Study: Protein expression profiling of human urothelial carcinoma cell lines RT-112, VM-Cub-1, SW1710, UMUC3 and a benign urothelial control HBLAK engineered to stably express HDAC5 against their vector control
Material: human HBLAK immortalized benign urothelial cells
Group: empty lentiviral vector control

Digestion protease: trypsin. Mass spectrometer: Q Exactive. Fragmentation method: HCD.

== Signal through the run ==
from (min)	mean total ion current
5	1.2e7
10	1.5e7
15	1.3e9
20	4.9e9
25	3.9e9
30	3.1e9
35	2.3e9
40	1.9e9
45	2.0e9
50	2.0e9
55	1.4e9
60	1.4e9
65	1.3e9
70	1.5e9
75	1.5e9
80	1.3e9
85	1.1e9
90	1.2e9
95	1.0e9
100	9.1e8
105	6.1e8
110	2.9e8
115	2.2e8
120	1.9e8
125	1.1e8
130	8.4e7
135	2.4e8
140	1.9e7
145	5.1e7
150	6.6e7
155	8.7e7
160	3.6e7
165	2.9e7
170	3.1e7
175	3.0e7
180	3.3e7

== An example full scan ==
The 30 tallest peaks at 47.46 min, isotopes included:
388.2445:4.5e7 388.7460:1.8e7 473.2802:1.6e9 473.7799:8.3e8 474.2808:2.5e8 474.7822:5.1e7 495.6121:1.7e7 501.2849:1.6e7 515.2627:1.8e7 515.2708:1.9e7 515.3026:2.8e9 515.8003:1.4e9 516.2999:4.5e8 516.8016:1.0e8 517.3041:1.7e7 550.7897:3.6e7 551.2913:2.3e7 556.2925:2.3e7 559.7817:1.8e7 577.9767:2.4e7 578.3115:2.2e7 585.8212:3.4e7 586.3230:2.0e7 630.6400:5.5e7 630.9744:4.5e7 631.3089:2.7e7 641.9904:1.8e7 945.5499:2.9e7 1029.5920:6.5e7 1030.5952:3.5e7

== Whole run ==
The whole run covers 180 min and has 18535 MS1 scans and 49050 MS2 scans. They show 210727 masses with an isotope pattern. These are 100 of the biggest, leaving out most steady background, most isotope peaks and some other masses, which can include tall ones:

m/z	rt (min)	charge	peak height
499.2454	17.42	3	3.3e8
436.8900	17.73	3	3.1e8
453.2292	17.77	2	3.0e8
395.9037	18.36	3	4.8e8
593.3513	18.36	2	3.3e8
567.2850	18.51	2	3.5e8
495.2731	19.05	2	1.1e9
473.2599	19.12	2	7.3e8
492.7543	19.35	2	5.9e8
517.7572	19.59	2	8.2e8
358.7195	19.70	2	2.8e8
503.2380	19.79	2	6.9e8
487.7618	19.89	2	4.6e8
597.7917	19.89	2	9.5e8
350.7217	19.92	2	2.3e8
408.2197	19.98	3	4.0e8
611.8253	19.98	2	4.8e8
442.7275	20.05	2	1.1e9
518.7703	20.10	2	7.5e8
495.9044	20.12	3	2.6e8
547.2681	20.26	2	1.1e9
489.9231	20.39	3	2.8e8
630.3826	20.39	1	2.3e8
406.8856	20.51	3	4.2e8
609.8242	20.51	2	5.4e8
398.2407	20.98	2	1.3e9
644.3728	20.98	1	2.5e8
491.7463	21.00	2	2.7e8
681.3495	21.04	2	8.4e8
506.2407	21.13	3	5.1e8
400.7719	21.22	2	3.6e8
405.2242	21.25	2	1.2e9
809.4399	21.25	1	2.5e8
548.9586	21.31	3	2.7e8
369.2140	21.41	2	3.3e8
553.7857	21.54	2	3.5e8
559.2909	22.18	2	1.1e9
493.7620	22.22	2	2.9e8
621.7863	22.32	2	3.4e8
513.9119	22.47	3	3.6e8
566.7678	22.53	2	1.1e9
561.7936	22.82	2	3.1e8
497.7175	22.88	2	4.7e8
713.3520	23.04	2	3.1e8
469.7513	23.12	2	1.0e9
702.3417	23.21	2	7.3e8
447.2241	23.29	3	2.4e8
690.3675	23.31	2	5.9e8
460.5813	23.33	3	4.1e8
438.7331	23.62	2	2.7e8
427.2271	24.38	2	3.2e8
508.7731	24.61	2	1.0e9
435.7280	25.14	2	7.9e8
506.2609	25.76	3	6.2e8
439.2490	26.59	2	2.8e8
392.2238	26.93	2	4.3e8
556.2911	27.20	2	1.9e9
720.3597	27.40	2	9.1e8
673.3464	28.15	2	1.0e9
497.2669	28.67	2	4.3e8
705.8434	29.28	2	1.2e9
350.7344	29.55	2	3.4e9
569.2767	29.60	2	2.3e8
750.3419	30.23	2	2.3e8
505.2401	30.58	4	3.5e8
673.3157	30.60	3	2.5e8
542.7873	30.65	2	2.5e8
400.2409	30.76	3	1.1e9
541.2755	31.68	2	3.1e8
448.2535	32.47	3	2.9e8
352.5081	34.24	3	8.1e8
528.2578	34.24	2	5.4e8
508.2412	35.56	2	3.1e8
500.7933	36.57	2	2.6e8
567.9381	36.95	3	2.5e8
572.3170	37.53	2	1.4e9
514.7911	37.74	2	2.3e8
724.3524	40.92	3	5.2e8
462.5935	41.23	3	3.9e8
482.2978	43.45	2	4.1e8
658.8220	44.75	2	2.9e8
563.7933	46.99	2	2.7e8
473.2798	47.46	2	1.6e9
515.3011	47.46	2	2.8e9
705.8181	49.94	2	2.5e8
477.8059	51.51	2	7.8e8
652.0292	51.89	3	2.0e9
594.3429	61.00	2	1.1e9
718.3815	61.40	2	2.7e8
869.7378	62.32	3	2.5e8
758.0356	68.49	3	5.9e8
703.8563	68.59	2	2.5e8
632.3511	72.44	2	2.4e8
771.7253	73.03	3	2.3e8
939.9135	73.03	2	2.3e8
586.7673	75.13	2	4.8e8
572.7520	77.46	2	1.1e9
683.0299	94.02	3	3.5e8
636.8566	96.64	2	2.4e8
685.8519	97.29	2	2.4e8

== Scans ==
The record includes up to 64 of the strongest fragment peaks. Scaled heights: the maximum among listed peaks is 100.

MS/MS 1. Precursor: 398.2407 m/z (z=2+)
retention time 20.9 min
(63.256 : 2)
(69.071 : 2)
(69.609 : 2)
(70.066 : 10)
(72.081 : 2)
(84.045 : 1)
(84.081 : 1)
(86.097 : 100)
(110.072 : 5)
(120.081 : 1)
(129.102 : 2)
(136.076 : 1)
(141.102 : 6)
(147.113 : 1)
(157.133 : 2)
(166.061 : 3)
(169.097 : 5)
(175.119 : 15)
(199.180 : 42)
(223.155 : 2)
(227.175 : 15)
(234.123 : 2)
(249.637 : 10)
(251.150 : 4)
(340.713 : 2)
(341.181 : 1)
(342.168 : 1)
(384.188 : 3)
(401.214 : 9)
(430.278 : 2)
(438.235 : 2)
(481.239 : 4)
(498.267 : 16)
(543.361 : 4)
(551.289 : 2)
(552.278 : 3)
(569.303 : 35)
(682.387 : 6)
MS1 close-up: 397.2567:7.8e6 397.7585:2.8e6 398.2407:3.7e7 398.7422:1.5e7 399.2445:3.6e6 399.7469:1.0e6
Assigned peaks: 70.07 immonium P, 84.05 immonium E-H2O, 86.10 immonium L/I, 141.10 internal-AP-CO, 169.10 internal-AP, 175.12 y(1), 199.18 a(2), 227.18 b(2), 249.64 y(4)++, 384.19 y(3)-NH3, 401.21 y(3), 481.24 y(4)-NH3, 498.27 y(4), 551.29 y(5)-H2O, 552.28 y(5)-NH3, 569.30 y(5), 682.39 y(6)
Putative peptide: IIAPPER
Confidence in the match: very high, 99%
Other possibilities: -
Source protein: Actin, cytoplasmic 2 (ACTG1, P63261) (or a close relative)

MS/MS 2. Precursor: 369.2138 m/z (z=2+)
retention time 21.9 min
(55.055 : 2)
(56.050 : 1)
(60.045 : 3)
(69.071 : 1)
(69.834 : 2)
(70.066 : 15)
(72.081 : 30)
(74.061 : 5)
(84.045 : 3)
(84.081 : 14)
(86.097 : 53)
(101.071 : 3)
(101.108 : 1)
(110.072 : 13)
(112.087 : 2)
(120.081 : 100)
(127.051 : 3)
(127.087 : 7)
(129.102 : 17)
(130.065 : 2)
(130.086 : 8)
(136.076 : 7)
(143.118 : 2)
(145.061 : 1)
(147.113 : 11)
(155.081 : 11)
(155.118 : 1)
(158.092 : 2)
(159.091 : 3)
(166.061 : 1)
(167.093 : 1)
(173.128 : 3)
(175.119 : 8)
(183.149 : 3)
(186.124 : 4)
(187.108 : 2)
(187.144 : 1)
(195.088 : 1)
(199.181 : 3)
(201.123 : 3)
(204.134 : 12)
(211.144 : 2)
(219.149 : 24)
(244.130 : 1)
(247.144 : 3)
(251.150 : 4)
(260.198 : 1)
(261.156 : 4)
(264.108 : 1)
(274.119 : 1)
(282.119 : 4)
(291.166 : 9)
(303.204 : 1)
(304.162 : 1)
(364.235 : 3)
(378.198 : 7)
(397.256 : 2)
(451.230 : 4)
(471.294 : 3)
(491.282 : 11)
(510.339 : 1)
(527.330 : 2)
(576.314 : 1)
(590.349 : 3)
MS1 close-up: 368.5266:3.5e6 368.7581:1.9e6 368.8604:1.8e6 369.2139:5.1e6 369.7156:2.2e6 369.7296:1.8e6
Assigned peaks: 60.05 immonium S, 72.08 immonium V, 84.08 immonium K-NH3, 86.10 immonium L/I, 101.11 immonium K, 120.08 immonium F, 127.05 internal-SG-H2O, 129.10 y(1)-H2O, 130.09 y(1)-NH3, 145.06 internal-SG, 147.11 y(1), 173.13 internal-LS-CO, 186.12 y(2)-H2O, 187.11 y(2)-NH3, 201.12 internal-LS, 204.13 y(2), 219.15 a(2), 247.14 b(2), 291.17 y(3), 378.20 y(4), 491.28 y(5), 590.35 y(6)
Putative peptide: FVLSSGK
Confidence in the match: very high, 99%
Other possibilities: -
Source protein: Calreticulin (CALR, P27797)

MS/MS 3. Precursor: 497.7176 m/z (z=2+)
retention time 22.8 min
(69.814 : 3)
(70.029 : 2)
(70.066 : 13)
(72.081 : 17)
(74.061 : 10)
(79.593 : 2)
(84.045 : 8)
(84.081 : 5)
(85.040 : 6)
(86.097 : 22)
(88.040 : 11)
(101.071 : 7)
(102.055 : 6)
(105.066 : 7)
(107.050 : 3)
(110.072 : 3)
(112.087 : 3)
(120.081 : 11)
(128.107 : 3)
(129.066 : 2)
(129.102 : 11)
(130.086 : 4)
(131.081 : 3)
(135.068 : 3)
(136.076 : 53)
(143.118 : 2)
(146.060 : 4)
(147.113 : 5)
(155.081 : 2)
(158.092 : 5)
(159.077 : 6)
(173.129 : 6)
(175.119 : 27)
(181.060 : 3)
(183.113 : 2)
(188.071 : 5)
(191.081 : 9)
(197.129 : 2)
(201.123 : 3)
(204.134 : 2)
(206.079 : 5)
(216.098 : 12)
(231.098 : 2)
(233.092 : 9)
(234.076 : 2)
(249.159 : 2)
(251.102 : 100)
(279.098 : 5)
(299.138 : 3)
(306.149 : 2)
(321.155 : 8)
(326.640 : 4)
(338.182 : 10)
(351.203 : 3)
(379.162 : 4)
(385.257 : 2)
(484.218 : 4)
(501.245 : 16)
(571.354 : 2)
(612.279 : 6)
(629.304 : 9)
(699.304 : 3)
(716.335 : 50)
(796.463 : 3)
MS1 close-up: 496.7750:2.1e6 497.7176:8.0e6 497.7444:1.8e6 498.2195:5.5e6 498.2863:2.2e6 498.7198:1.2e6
Assigned peaks: 84.05 immonium Q-NH3, 88.04 a(1), 101.07 immonium Q, 112.09 immonium R-NH3, 136.08 immonium Y, 158.09 y(1)-NH3, 175.12 y(1), 216.10 internal-SQ, 251.10 a(2), 279.10 b(2), 321.16 y(2)-NH3, 338.18 y(2), 379.16 internal-YSQ, 484.22 y(3)-NH3, 501.25 y(3), 612.28 y(4)-NH3, 629.30 y(4), 699.30 y(5)-NH3, 716.34 y(5)
Putative peptide: DYSQYYR
Confidence in the match: very high, 99%
Other possibilities: -
Source protein: Keratin, type I cytoskeletal 17 (KRT17, Q04695) (or a close relative), a common contaminant

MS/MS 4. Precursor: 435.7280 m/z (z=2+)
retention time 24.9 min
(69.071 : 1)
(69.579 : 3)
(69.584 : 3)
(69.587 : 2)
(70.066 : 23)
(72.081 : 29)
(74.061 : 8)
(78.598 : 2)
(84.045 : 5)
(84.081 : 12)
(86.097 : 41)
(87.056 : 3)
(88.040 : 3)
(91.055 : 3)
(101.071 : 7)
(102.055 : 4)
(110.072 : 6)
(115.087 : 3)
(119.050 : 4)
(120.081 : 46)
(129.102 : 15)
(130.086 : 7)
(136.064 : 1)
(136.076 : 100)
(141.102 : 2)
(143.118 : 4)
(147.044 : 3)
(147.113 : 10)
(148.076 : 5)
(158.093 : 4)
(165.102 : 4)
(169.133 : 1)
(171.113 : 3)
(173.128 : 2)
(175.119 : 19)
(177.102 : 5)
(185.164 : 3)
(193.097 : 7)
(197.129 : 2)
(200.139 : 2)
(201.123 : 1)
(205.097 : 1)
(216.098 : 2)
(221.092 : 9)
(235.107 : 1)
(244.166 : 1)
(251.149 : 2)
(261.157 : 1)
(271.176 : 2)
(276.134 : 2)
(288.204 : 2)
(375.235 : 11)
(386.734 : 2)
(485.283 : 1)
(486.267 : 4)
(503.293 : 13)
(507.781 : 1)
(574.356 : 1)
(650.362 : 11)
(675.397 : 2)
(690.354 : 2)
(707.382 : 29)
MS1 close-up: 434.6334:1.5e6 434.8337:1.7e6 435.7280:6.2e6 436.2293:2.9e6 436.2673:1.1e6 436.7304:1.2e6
Assigned peaks: 84.05 immonium Q-NH3, 86.10 immonium L/I, 101.07 immonium Q, 120.08 immonium F, 136.08 immonium Y, 158.09 y(1)-NH3, 173.13 internal-SL-CO, 175.12 y(1), 177.10 internal-GF-CO, 193.10 a(2), 201.12 internal-SL, 205.10 internal-GF, 216.10 internal-QS, 221.09 b(2), 271.18 y(2)-NH3, 276.13 internal-FQ, 288.20 y(2), 375.24 y(3), 485.28 y(4)-H2O, 486.27 y(4)-NH3, 503.29 y(4), 650.36 y(5), 690.35 y(6)-NH3, 707.38 y(6)
Putative peptide: YGFQSLR
Confidence in the match: very high, 99%
Other possibilities: -
Source protein: Prenylcysteine oxidase 1 (PCYOX1, Q9UHG3)

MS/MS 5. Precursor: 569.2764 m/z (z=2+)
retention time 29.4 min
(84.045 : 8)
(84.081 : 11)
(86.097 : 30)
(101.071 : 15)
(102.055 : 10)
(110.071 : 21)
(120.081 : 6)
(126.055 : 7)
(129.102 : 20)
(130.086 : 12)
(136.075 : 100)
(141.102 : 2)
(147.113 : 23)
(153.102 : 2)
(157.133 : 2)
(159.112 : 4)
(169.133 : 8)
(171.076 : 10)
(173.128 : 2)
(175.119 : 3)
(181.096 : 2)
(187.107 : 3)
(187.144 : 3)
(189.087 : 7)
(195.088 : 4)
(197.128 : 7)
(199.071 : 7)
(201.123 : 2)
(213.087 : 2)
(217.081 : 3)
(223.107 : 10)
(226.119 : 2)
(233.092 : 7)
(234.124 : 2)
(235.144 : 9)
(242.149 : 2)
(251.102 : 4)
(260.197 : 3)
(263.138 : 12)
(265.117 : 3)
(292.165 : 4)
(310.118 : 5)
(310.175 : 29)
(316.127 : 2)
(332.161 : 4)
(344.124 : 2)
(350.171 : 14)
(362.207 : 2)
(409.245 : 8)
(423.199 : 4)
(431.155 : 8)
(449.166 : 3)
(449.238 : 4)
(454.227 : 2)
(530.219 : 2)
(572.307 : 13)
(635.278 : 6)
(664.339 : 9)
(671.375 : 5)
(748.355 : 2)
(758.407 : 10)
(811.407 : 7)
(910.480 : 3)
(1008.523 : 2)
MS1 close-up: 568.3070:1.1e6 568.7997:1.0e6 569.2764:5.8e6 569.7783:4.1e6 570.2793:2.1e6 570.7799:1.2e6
Assigned peaks: 84.05 immonium E-H2O, 84.08 immonium K-NH3, 102.06 a(1), 129.10 y(1)-H2O, 130.09 y(1)-NH3, 136.08 immonium Y, 147.11 y(1), 159.11 internal-SV-CO, 187.11 internal-SV, 189.09 a(2), 199.07 b(2)-H2O, 217.08 b(2), 223.11 internal-SY-CO, 233.09 internal-SY-H2O, 235.14 internal-VY-CO, 251.10 internal-SY, 263.14 internal-VY, 292.17 y(2)-H2O, 310.18 y(2), 332.16 internal-YSV-H2O, 350.17 internal-YSV, 362.21 internal-VYV, 409.25 y(3), 449.17 b(4)-H2O, 449.24 internal-SVYV, 572.31 y(4), 671.38 y(5), 758.41 y(6)
Putative peptide: ESYSVYVYK
Confidence in the match: very high, 99%
Other possibilities: -
Source protein: Histone H2B type 1-D (H2BC5, P58876) (or a close relative)

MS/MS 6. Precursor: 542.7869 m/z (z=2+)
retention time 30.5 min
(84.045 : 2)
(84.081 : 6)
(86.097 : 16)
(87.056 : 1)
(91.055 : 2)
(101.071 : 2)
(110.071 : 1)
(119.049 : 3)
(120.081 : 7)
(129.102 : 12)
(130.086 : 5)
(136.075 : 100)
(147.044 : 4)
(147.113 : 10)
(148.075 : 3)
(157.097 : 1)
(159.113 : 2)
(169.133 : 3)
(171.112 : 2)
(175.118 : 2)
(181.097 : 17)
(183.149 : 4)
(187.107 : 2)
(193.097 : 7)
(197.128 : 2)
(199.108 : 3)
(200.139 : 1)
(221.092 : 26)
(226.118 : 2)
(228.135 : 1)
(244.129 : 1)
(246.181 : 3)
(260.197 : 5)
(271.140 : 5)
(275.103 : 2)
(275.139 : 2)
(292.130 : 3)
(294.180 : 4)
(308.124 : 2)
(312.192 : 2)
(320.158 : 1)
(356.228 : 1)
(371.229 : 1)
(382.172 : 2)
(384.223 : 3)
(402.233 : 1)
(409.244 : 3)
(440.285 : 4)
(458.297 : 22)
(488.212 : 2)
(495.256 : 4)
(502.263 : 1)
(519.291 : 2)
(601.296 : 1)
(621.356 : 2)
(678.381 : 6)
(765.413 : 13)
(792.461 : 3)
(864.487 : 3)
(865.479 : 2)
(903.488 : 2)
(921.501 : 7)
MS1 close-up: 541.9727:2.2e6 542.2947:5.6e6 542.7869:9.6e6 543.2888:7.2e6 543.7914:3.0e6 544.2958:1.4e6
Assigned peaks: 84.08 immonium K-NH3, 86.10 immonium L/I, 129.10 y(1)-H2O, 130.09 y(1)-NH3, 136.08 immonium Y, 147.11 y(1), 157.10 internal-GV, 159.11 internal-VS-CO, 171.11 internal-PT-CO, 181.10 internal-PT-H2O, 187.11 internal-VS, 193.10 a(2), 199.11 internal-PT, 221.09 b(2), 226.12 internal-GVS-H2O, 244.13 internal-GVS, 260.20 y(2), 294.18 internal-PTL-H2O, 308.12 internal-SGY, 312.19 internal-PTL, 320.16 b(3), 440.29 y(4)-H2O, 458.30 y(4), 621.36 y(5), 678.38 y(6), 765.41 y(7), 864.49 y(8), 903.49 y(9)-H2O, 921.50 y(9)
Putative peptide: YGVSGYPTLK
Confidence in the match: very high, 99%
Other possibilities: -
Source protein: Protein disulfide-isomerase A3 (PDIA3, P30101)

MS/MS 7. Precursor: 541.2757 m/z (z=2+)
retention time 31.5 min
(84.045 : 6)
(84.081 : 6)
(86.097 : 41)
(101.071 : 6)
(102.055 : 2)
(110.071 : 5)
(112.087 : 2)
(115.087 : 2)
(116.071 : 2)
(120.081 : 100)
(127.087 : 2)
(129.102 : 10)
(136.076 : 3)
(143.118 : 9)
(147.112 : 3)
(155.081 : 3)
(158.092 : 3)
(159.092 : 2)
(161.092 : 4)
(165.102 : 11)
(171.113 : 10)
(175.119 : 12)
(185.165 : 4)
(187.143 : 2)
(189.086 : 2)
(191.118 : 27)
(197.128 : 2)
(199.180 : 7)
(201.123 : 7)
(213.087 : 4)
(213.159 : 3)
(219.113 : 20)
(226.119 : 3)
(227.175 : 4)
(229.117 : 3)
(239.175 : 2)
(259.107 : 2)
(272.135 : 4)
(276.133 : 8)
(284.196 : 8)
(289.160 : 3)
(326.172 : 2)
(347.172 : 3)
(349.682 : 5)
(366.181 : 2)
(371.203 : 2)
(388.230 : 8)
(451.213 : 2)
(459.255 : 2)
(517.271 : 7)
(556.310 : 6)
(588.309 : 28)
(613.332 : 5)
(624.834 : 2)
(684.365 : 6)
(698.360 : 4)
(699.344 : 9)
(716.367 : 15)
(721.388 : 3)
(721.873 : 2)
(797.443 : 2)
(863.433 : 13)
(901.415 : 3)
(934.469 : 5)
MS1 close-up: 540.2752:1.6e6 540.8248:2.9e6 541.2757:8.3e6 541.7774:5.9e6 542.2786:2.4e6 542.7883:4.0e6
Assigned peaks: 84.05 immonium E-H2O, 101.07 immonium Q, 102.06 immonium E, 112.09 immonium R-NH3, 120.08 immonium F, 158.09 y(1)-NH3, 175.12 y(1), 191.12 a(2), 201.12 internal-EV-CO, 219.11 b(2), 229.12 internal-EV, 272.14 y(2)-NH3, 276.13 internal-FQ, 289.16 y(2), 347.17 internal-AFQ, 349.68 y(6)-H2O++, 366.18 b(3), 371.20 y(3)-NH3, 388.23 y(3), 517.27 y(4), 588.31 y(5), 698.36 y(6)-H2O, 699.34 y(6)-NH3, 716.37 y(6), 863.43 y(7), 934.47 y(8)
Putative peptide: FAFQAEVNR
Confidence in the match: very high, 99%
Other possibilities: -
Source protein: Endoplasmin (HSP90B1, P14625)

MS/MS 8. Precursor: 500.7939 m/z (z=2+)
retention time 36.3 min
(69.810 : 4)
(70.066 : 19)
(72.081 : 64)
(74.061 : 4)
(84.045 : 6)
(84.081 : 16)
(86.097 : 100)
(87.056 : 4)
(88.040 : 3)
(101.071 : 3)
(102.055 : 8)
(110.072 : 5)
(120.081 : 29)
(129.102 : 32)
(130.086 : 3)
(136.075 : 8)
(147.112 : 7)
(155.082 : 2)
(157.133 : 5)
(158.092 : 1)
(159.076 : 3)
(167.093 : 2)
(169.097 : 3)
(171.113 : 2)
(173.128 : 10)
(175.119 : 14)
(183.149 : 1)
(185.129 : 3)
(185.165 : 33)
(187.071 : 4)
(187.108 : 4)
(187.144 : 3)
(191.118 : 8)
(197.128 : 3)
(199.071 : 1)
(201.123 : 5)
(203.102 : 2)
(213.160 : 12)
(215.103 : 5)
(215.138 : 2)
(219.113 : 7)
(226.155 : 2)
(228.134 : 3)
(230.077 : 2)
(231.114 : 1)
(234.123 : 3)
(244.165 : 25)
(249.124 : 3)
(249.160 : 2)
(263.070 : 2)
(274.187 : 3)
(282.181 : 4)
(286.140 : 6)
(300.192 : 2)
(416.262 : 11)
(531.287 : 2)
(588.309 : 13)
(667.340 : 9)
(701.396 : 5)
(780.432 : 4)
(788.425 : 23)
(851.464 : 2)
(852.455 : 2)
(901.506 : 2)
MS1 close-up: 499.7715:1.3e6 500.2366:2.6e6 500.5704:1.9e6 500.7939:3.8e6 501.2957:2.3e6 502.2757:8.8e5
Assigned peaks: 72.08 immonium V, 86.10 immonium L/I, 88.04 immonium D, 157.13 internal-IA-CO, 158.09 y(1)-NH3, 171.11 internal-IG, 173.13 internal-LS-CO, 175.12 y(1), 185.13 internal-IA, 185.17 a(2), 201.12 internal-LS, 213.16 b(2), 230.08 internal-GDG, 282.18 b(3)-H2O, 286.14 internal-IGD, 300.19 b(3), 416.26 y(4), 531.29 y(5), 588.31 y(6), 701.40 y(7), 788.43 y(8), 901.51 y(9)
Putative peptide: VLSIGDGIAR
Confidence in the match: very high, 99%
Other possibilities: -
Source protein: ATP synthase F(1) complex subunit alpha, mitochondrial (ATP5F1A, P25705)

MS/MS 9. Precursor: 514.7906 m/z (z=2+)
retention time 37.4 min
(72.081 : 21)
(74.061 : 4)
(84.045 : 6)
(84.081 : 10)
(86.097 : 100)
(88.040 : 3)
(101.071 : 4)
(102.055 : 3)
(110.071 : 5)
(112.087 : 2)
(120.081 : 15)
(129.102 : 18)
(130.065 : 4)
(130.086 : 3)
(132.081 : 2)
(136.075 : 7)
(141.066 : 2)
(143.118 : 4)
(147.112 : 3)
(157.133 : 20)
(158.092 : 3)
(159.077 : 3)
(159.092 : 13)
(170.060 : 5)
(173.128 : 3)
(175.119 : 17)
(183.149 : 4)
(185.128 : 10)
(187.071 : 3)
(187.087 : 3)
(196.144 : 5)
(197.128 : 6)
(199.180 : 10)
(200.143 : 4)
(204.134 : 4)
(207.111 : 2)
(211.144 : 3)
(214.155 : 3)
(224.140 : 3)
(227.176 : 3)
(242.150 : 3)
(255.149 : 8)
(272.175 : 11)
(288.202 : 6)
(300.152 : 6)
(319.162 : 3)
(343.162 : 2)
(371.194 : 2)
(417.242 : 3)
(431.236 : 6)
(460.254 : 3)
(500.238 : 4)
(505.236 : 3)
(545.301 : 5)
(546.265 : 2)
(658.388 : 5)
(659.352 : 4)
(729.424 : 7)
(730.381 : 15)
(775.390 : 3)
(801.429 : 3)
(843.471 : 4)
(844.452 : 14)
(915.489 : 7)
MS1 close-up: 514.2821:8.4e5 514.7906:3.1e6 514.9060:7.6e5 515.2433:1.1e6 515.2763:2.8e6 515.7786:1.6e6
Assigned peaks: 84.05 immonium E-H2O, 86.10 immonium L/I, 88.04 immonium D, 101.07 immonium Q, 102.06 immonium E, 112.09 immonium R-NH3, 157.13 a(2), 158.09 y(1)-NH3, 159.08 internal-AD-CO, 175.12 y(1), 185.13 b(2), 187.07 internal-AD, 214.16 internal-LQ-CO, 242.15 internal-LQ, 288.20 y(2), 300.15 b(3), 371.19 b(4), 417.24 y(3), 545.30 y(4), 658.39 y(5), 729.42 y(6), 844.45 y(7), 915.49 y(8)
Putative peptide: LADALQELR
Confidence in the match: very high, 99%
Other possibilities: -
Source protein: Prelamin-A/C (LMNA, P02545)

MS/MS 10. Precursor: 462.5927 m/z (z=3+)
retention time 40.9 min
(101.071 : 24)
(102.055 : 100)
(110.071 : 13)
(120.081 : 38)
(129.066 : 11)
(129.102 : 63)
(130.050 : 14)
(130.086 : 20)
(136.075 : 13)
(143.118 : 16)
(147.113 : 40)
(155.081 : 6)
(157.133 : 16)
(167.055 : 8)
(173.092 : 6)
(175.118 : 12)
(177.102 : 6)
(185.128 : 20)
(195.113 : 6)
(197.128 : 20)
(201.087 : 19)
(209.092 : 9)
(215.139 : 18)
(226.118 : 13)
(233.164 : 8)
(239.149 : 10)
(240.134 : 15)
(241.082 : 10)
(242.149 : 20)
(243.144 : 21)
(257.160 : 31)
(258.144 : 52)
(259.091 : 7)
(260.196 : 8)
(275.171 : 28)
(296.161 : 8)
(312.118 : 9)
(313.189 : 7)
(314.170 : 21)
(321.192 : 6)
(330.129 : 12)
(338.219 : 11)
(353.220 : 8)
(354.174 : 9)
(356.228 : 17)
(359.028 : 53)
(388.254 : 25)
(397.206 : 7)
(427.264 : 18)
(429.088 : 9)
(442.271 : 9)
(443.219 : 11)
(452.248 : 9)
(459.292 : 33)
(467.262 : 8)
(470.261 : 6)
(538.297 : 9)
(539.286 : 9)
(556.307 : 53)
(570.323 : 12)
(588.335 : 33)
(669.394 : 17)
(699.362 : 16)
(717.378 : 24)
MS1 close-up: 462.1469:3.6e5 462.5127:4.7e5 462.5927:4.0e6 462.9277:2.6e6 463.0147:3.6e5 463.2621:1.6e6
Assigned peaks: 101.07 immonium Q, 102.06 immonium E, 129.10 y(1)-H2O, 130.09 y(1)-NH3, 147.11 y(1), 226.12 b(2)-NH3, 243.14 b(2), 257.16 y(2)-H2O, 258.14 y(2)-NH3, 275.17 y(2), 296.16 internal-LAE-H2O, 312.12 internal-EEA-H2O, 314.17 internal-LAE, 330.13 internal-EEA, 338.22 b(3)-H2O, 356.23 b(3), 388.25 y(3), 427.26 b(4), 459.29 y(4), 538.30 b(5)-H2O, 539.29 b(5)-NH3, 556.31 b(5), 570.32 y(5)-H2O, 588.34 y(5), 669.39 b(6), 699.36 y(6)-H2O, 717.38 y(6)
Putative peptide: NKLAELEEALQK
Confidence in the match: very high, 99%
Other possibilities: -
Source protein: Keratin, type II cytoskeletal 5 (KRT5, P13647) (or a close relative), a common contaminant

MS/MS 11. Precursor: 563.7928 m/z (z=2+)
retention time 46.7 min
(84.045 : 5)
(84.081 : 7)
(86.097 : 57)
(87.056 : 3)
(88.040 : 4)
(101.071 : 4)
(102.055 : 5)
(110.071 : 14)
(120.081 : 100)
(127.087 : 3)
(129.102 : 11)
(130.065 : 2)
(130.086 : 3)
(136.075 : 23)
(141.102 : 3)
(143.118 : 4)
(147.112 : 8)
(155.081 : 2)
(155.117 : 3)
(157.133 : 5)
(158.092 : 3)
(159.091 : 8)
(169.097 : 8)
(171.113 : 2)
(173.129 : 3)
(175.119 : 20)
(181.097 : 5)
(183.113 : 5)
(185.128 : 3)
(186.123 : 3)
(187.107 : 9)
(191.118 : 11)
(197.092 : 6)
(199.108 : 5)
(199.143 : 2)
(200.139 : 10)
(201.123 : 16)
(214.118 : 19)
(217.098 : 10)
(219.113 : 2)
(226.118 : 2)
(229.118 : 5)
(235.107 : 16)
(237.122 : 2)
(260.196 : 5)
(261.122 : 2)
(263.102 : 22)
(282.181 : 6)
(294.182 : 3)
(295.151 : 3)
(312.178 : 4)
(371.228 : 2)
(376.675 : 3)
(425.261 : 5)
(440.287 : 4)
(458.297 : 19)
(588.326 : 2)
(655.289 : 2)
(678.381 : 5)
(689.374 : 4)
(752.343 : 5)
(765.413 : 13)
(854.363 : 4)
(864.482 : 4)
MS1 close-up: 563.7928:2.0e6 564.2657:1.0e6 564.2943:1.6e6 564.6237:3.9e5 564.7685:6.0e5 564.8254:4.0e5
Assigned peaks: 84.08 immonium K-NH3, 86.10 immonium L/I, 88.04 immonium D, 120.08 immonium F, 129.10 y(1)-H2O, 130.09 y(1)-NH3, 136.08 immonium Y, 147.11 y(1), 169.10 internal-VS-H2O, 171.11 internal-PT-CO, 181.10 internal-PT-H2O, 187.11 internal-VS, 199.11 internal-PT, 235.11 a(2), 260.20 y(2), 261.12 internal-YP, 263.10 b(2), 440.29 y(4)-H2O, 458.30 y(4), 678.38 y(6), 765.41 y(7), 864.48 y(8)
Putative peptide: FDVSGYPTIK
Confidence in the match: low, 50%
Other possibilities: FDVSGYPTLK - low, 50%
I/L variants: identical fragment masses.
Source protein: Protein disulfide-isomerase A4 (PDIA4, P13667)

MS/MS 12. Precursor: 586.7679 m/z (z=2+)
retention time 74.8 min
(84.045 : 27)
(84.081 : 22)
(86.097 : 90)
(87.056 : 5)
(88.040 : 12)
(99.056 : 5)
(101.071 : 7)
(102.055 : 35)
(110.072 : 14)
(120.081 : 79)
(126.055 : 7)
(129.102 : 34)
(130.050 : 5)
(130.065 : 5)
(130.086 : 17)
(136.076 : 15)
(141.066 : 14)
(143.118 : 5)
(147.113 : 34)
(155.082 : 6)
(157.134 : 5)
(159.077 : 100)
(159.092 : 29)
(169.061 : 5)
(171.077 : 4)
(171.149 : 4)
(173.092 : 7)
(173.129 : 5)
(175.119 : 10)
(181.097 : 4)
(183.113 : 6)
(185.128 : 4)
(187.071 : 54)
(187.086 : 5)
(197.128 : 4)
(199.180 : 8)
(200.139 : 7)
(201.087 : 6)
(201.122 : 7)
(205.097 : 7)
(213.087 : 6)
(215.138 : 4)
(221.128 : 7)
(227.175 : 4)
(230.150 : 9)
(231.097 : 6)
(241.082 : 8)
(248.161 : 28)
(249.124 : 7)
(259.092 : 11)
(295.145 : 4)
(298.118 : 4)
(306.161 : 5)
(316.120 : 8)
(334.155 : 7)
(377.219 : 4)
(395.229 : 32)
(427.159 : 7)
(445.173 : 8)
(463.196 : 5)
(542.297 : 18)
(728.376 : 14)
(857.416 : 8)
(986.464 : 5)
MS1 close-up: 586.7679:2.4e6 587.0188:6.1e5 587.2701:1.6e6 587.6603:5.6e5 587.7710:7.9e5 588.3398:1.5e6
Assigned peaks: 84.05 immonium E-H2O, 84.08 immonium K-NH3, 88.04 a(1), 102.06 immonium E, 120.08 immonium F, 129.10 y(1)-H2O, 130.09 y(1)-NH3, 147.11 y(1), 159.08 a(2), 159.09 immonium W, 169.06 b(2)-H2O, 173.09 internal-AE-CO, 187.07 b(2), 201.09 internal-AE, 221.13 internal-FT-CO, 230.15 y(2)-H2O, 231.10 internal-EE-CO, 241.08 internal-EE-H2O, 248.16 y(2), 249.12 internal-FT, 259.09 internal-EE, 295.15 internal-FF, 306.16 internal-WF-CO, 334.16 internal-WF, 377.22 y(3)-H2O, 395.23 y(3), 427.16 internal-EEW-H2O, 445.17 internal-EEW, 463.20 internal-EWF, 542.30 y(4), 728.38 y(5), 857.42 y(6), 986.46 y(7)
Putative peptide: DAEEWFFTK
Confidence in the match: very high, 99%
Other possibilities: -
Source protein: Keratin, type I cytoskeletal 14 (KRT14, P02533) (or a close relative), a common contaminant

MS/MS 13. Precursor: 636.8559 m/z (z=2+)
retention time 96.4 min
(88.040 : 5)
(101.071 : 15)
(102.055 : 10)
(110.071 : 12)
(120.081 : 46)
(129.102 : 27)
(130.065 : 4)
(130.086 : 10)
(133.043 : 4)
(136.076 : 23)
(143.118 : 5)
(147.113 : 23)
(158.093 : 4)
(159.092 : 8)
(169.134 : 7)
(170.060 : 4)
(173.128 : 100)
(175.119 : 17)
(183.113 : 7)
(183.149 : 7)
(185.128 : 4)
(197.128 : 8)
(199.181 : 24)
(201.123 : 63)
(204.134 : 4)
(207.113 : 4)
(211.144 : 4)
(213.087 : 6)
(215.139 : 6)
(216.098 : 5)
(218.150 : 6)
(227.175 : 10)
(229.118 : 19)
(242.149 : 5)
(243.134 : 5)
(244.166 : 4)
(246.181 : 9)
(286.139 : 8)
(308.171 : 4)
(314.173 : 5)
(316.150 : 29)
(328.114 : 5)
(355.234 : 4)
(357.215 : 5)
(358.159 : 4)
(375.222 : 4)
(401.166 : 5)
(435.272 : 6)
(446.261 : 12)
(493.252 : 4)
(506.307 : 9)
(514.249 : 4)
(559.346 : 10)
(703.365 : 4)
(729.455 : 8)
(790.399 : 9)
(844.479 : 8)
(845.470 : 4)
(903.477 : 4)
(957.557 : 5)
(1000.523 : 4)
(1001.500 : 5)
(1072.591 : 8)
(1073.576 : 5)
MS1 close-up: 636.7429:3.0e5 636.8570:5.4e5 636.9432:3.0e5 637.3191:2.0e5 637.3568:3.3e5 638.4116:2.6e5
Assigned peaks: 88.04 immonium D, 102.06 immonium E, 129.10 y(1)-H2O, 130.09 y(1)-NH3, 147.11 y(1), 173.13 a(2), 183.11 b(2)-H2O, 185.13 internal-IA, 199.18 internal-II-CO, 201.12 b(2), 227.18 internal-II, 229.12 internal-LD, 246.18 y(2), 286.14 internal-LDG, 314.17 internal-IAE, 316.15 b(3), 355.23 internal-GIIA, 357.22 y(3)-H2O, 375.22 y(3), 401.17 internal-DLDG, 446.26 y(4), 559.35 y(5), 729.46 y(7), 844.48 y(8), 957.56 y(9), 1072.59 y(10)
Putative peptide: SLDLDGIIAEVK
Confidence in the match: very high, 99%
Other possibilities: -
Source protein: Keratin, type II cytoskeletal 7 (KRT7, P08729) (or a close relative)

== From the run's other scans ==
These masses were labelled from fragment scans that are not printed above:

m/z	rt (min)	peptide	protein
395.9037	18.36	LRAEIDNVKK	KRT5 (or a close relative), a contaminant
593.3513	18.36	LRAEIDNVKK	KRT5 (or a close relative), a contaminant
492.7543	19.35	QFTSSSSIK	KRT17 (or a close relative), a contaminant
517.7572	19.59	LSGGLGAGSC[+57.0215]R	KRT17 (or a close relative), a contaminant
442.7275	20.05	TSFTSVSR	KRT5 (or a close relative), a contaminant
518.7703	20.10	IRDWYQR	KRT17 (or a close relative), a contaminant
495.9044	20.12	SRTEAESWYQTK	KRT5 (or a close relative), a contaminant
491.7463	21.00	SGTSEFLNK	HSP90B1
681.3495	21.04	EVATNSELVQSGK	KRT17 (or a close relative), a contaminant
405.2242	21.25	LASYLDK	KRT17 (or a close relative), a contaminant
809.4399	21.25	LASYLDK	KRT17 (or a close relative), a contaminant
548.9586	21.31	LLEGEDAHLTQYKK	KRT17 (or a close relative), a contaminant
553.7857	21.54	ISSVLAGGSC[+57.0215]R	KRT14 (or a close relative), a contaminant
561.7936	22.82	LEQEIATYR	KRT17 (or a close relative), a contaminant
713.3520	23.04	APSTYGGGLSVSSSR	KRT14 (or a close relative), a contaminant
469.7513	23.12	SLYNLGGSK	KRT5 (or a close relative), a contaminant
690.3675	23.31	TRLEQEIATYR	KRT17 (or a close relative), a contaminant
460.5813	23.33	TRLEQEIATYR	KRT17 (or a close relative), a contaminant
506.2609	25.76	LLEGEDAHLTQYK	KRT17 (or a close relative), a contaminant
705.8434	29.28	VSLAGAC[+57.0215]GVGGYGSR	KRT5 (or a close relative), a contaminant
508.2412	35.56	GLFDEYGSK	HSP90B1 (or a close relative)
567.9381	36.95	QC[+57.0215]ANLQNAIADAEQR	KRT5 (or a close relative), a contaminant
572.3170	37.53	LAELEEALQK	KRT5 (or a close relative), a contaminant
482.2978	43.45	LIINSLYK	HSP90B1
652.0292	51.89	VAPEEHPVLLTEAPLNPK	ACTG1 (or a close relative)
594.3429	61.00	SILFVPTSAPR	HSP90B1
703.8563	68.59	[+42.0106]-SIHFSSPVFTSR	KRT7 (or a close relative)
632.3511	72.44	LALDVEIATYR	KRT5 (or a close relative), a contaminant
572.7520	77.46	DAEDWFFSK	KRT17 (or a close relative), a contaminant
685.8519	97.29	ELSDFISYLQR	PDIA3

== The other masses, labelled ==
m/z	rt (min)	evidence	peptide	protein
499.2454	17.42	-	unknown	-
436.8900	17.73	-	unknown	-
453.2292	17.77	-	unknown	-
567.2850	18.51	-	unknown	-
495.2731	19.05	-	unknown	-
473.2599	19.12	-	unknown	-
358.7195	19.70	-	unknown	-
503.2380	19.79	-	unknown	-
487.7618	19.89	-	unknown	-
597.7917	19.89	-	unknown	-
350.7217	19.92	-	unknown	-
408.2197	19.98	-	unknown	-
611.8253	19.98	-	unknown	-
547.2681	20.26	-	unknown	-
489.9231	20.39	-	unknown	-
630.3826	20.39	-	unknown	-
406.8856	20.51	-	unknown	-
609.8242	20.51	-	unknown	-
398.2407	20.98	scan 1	IIAPPER	ACTG1 (or a close relative)
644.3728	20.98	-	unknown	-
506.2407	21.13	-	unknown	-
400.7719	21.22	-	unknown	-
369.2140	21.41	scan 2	FVLSSGK	CALR
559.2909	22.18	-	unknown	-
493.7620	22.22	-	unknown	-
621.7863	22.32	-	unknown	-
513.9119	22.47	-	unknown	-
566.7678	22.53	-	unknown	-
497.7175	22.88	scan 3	DYSQYYR	KRT17 (or a close relative), a contaminant
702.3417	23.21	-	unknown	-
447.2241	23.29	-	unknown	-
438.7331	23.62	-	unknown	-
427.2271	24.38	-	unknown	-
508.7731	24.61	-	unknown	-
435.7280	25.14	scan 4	YGFQSLR	PCYOX1
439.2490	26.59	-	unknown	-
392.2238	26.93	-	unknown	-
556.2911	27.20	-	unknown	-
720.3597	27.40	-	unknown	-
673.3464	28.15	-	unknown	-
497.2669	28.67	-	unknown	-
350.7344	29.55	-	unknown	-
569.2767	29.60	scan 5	ESYSVYVYK	H2BC5 (or a close relative)
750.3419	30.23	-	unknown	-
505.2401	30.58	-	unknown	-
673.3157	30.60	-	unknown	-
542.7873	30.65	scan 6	YGVSGYPTLK	PDIA3
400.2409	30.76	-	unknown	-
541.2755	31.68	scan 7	FAFQAEVNR	HSP90B1
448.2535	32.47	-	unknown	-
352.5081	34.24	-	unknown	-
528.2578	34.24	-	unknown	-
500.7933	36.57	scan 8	VLSIGDGIAR	ATP5F1A
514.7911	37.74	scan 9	LADALQELR	LMNA
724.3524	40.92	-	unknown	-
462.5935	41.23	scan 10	NKLAELEEALQK	KRT5 (or a close relative), a contaminant
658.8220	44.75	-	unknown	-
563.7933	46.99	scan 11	FDVSGYPTIK (I or L uncertain)	PDIA4
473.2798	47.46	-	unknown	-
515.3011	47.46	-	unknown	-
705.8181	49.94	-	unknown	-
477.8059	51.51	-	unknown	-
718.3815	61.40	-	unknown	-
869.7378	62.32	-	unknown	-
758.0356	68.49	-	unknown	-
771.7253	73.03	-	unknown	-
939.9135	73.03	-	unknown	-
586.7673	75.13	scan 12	DAEEWFFTK	KRT14 (or a close relative), a contaminant
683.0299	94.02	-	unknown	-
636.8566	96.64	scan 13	SLDLDGIIAEVK	KRT7 (or a close relative)

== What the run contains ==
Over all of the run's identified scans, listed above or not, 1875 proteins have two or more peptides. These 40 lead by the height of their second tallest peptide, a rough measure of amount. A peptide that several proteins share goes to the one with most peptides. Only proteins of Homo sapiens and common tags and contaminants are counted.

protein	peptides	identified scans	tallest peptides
Keratin, type II cytoskeletal 5 (KRT5, P13647), a common contaminant	59	271	2.4e9 1.6e9 1.5e9
Actin, cytoplasmic 2 (ACTG1, P63261)	28	90	2.0e9 1.3e9 1.1e9
Keratin, type I cytoskeletal 17 (KRT17, Q04695), a common contaminant	44	199	1.5e9 1.2e9 1.1e9
Endoplasmin (HSP90B1, P14625)	49	96	1.1e9 7.0e8 4.1e8
Keratin, type I cytoskeletal 14 (KRT14, P02533), a common contaminant	26	71	4.8e8 3.6e8 3.5e8
Histone H2B type 1-D (H2BC5, P58876) (or a close relative)	5	28	1.5e9 3.5e8 2.3e8
Protein disulfide-isomerase A3 (PDIA3, P30101)	44	87	2.5e8 2.4e8 1.9e8
Keratin, type II cytoskeletal 7 (KRT7, P08729)	31	58	2.5e8 2.4e8 1.9e8
Endoplasmic reticulum chaperone BiP (HSPA5, P11021)	35	102	2.9e8 2.3e8 1.3e8
Prelamin-A/C (LMNA, P02545)	38	68	2.3e8 2.3e8 2.0e8
Histone H2A type 1-D (H2AC7, P20671) (or a close relative)	7	15	4.3e8 2.3e8 6.5e7
Calreticulin (CALR, P27797)	16	34	3.3e8 2.0e8 1.5e8
Protein disulfide-isomerase A4 (PDIA4, P13667)	39	62	2.7e8 1.9e8 1.2e8
Heterogeneous nuclear ribonucleoproteins A2/B1 (HNRNPA2B1, P22626)	24	62	2.1e8 1.9e8 1.1e8
ATP synthase F(1) complex subunit alpha, mitochondrial (ATP5F1A, P25705)	24	43	2.6e8 1.8e8 1.6e8
Keratin, type I cytoskeletal 18 (KRT18, P05783)	21	35	1.6e8 1.4e8 1.3e8
ATP synthase F(1) complex subunit beta, mitochondrial (ATP5F1B, P06576)	22	60	1.5e8 1.2e8 7.9e7
Plectin (PLEC, Q15149)	240	400	1.3e8 1.1e8 1.0e8
Protein disulfide-isomerase (P4HB, P07237)	35	87	1.3e8 1.1e8 1.1e8
Calnexin (CANX, P27824)	16	34	1.1e8 1.1e8 7.1e7
Galectin-1 (LGALS1, P09382)	6	15	1.4e8 1.1e8 5.3e7
60 kDa heat shock protein, mitochondrial (HSPD1, P10809)	36	70	1.3e8 1.0e8 7.4e7
Heterogeneous nuclear ribonucleoproteins C1/C2 (HNRNPC, P07910)	15	36	1.2e8 9.8e7 8.4e7
Annexin A2 (ANXA2, P07355)	24	49	1.2e8 9.2e7 8.2e7
Heterogeneous nuclear ribonucleoprotein D0 (HNRNPD, Q14103)	17	30	1.2e8 9.2e7 7.6e7
Keratin, type II cytoskeletal 8 (KRT8, P05787)	18	30	1.1e8 8.9e7 6.2e7
Peptidyl-prolyl cis-trans isomerase B (PPIB, P23284)	13	37	1.2e8 8.8e7 8.0e7
Cathepsin D (CTSD, P07339)	16	30	9.0e7 8.7e7 5.0e7
Glyceraldehyde-3-phosphate dehydrogenase (GAPDH, P04406)	12	32	1.1e8 8.6e7 3.2e7
Stress-70 protein, mitochondrial (HSPA9, P38646)	23	54	9.6e7 8.4e7 6.1e7
Aminopeptidase N (ANPEP, P15144)	31	45	1.4e8 8.0e7 4.6e7
Nucleolin (NCL, P19338)	17	30	8.4e7 7.7e7 7.1e7
Heterogeneous nuclear ribonucleoprotein A1 (HNRNPA1, P09651)	22	43	1.1e8 7.6e7 5.9e7
Ras-related protein Rab-10 (RAB10, P61026)	6	12	1.5e8 7.4e7 1.2e7
ADP/ATP translocase 2 (SLC25A5, P05141)	15	22	9.1e7 7.3e7 7.0e7
Heterogeneous nuclear ribonucleoprotein K (HNRNPK, P61978)	17	42	9.0e7 7.1e7 5.3e7
Prohibitin 1 (PHB1, P35232)	13	25	7.0e7 7.0e7 5.3e7
Aspartate aminotransferase, mitochondrial (GOT2, P00505)	13	20	8.8e7 7.0e7 3.6e7
Keratin, type II cytoskeletal 6A (KRT6A, P02538), a common contaminant	17	28	7.0e7 6.9e7 5.3e7
Malate dehydrogenase, mitochondrial (MDH2, P40926)	14	23	7.0e7 6.8e7 6.4e7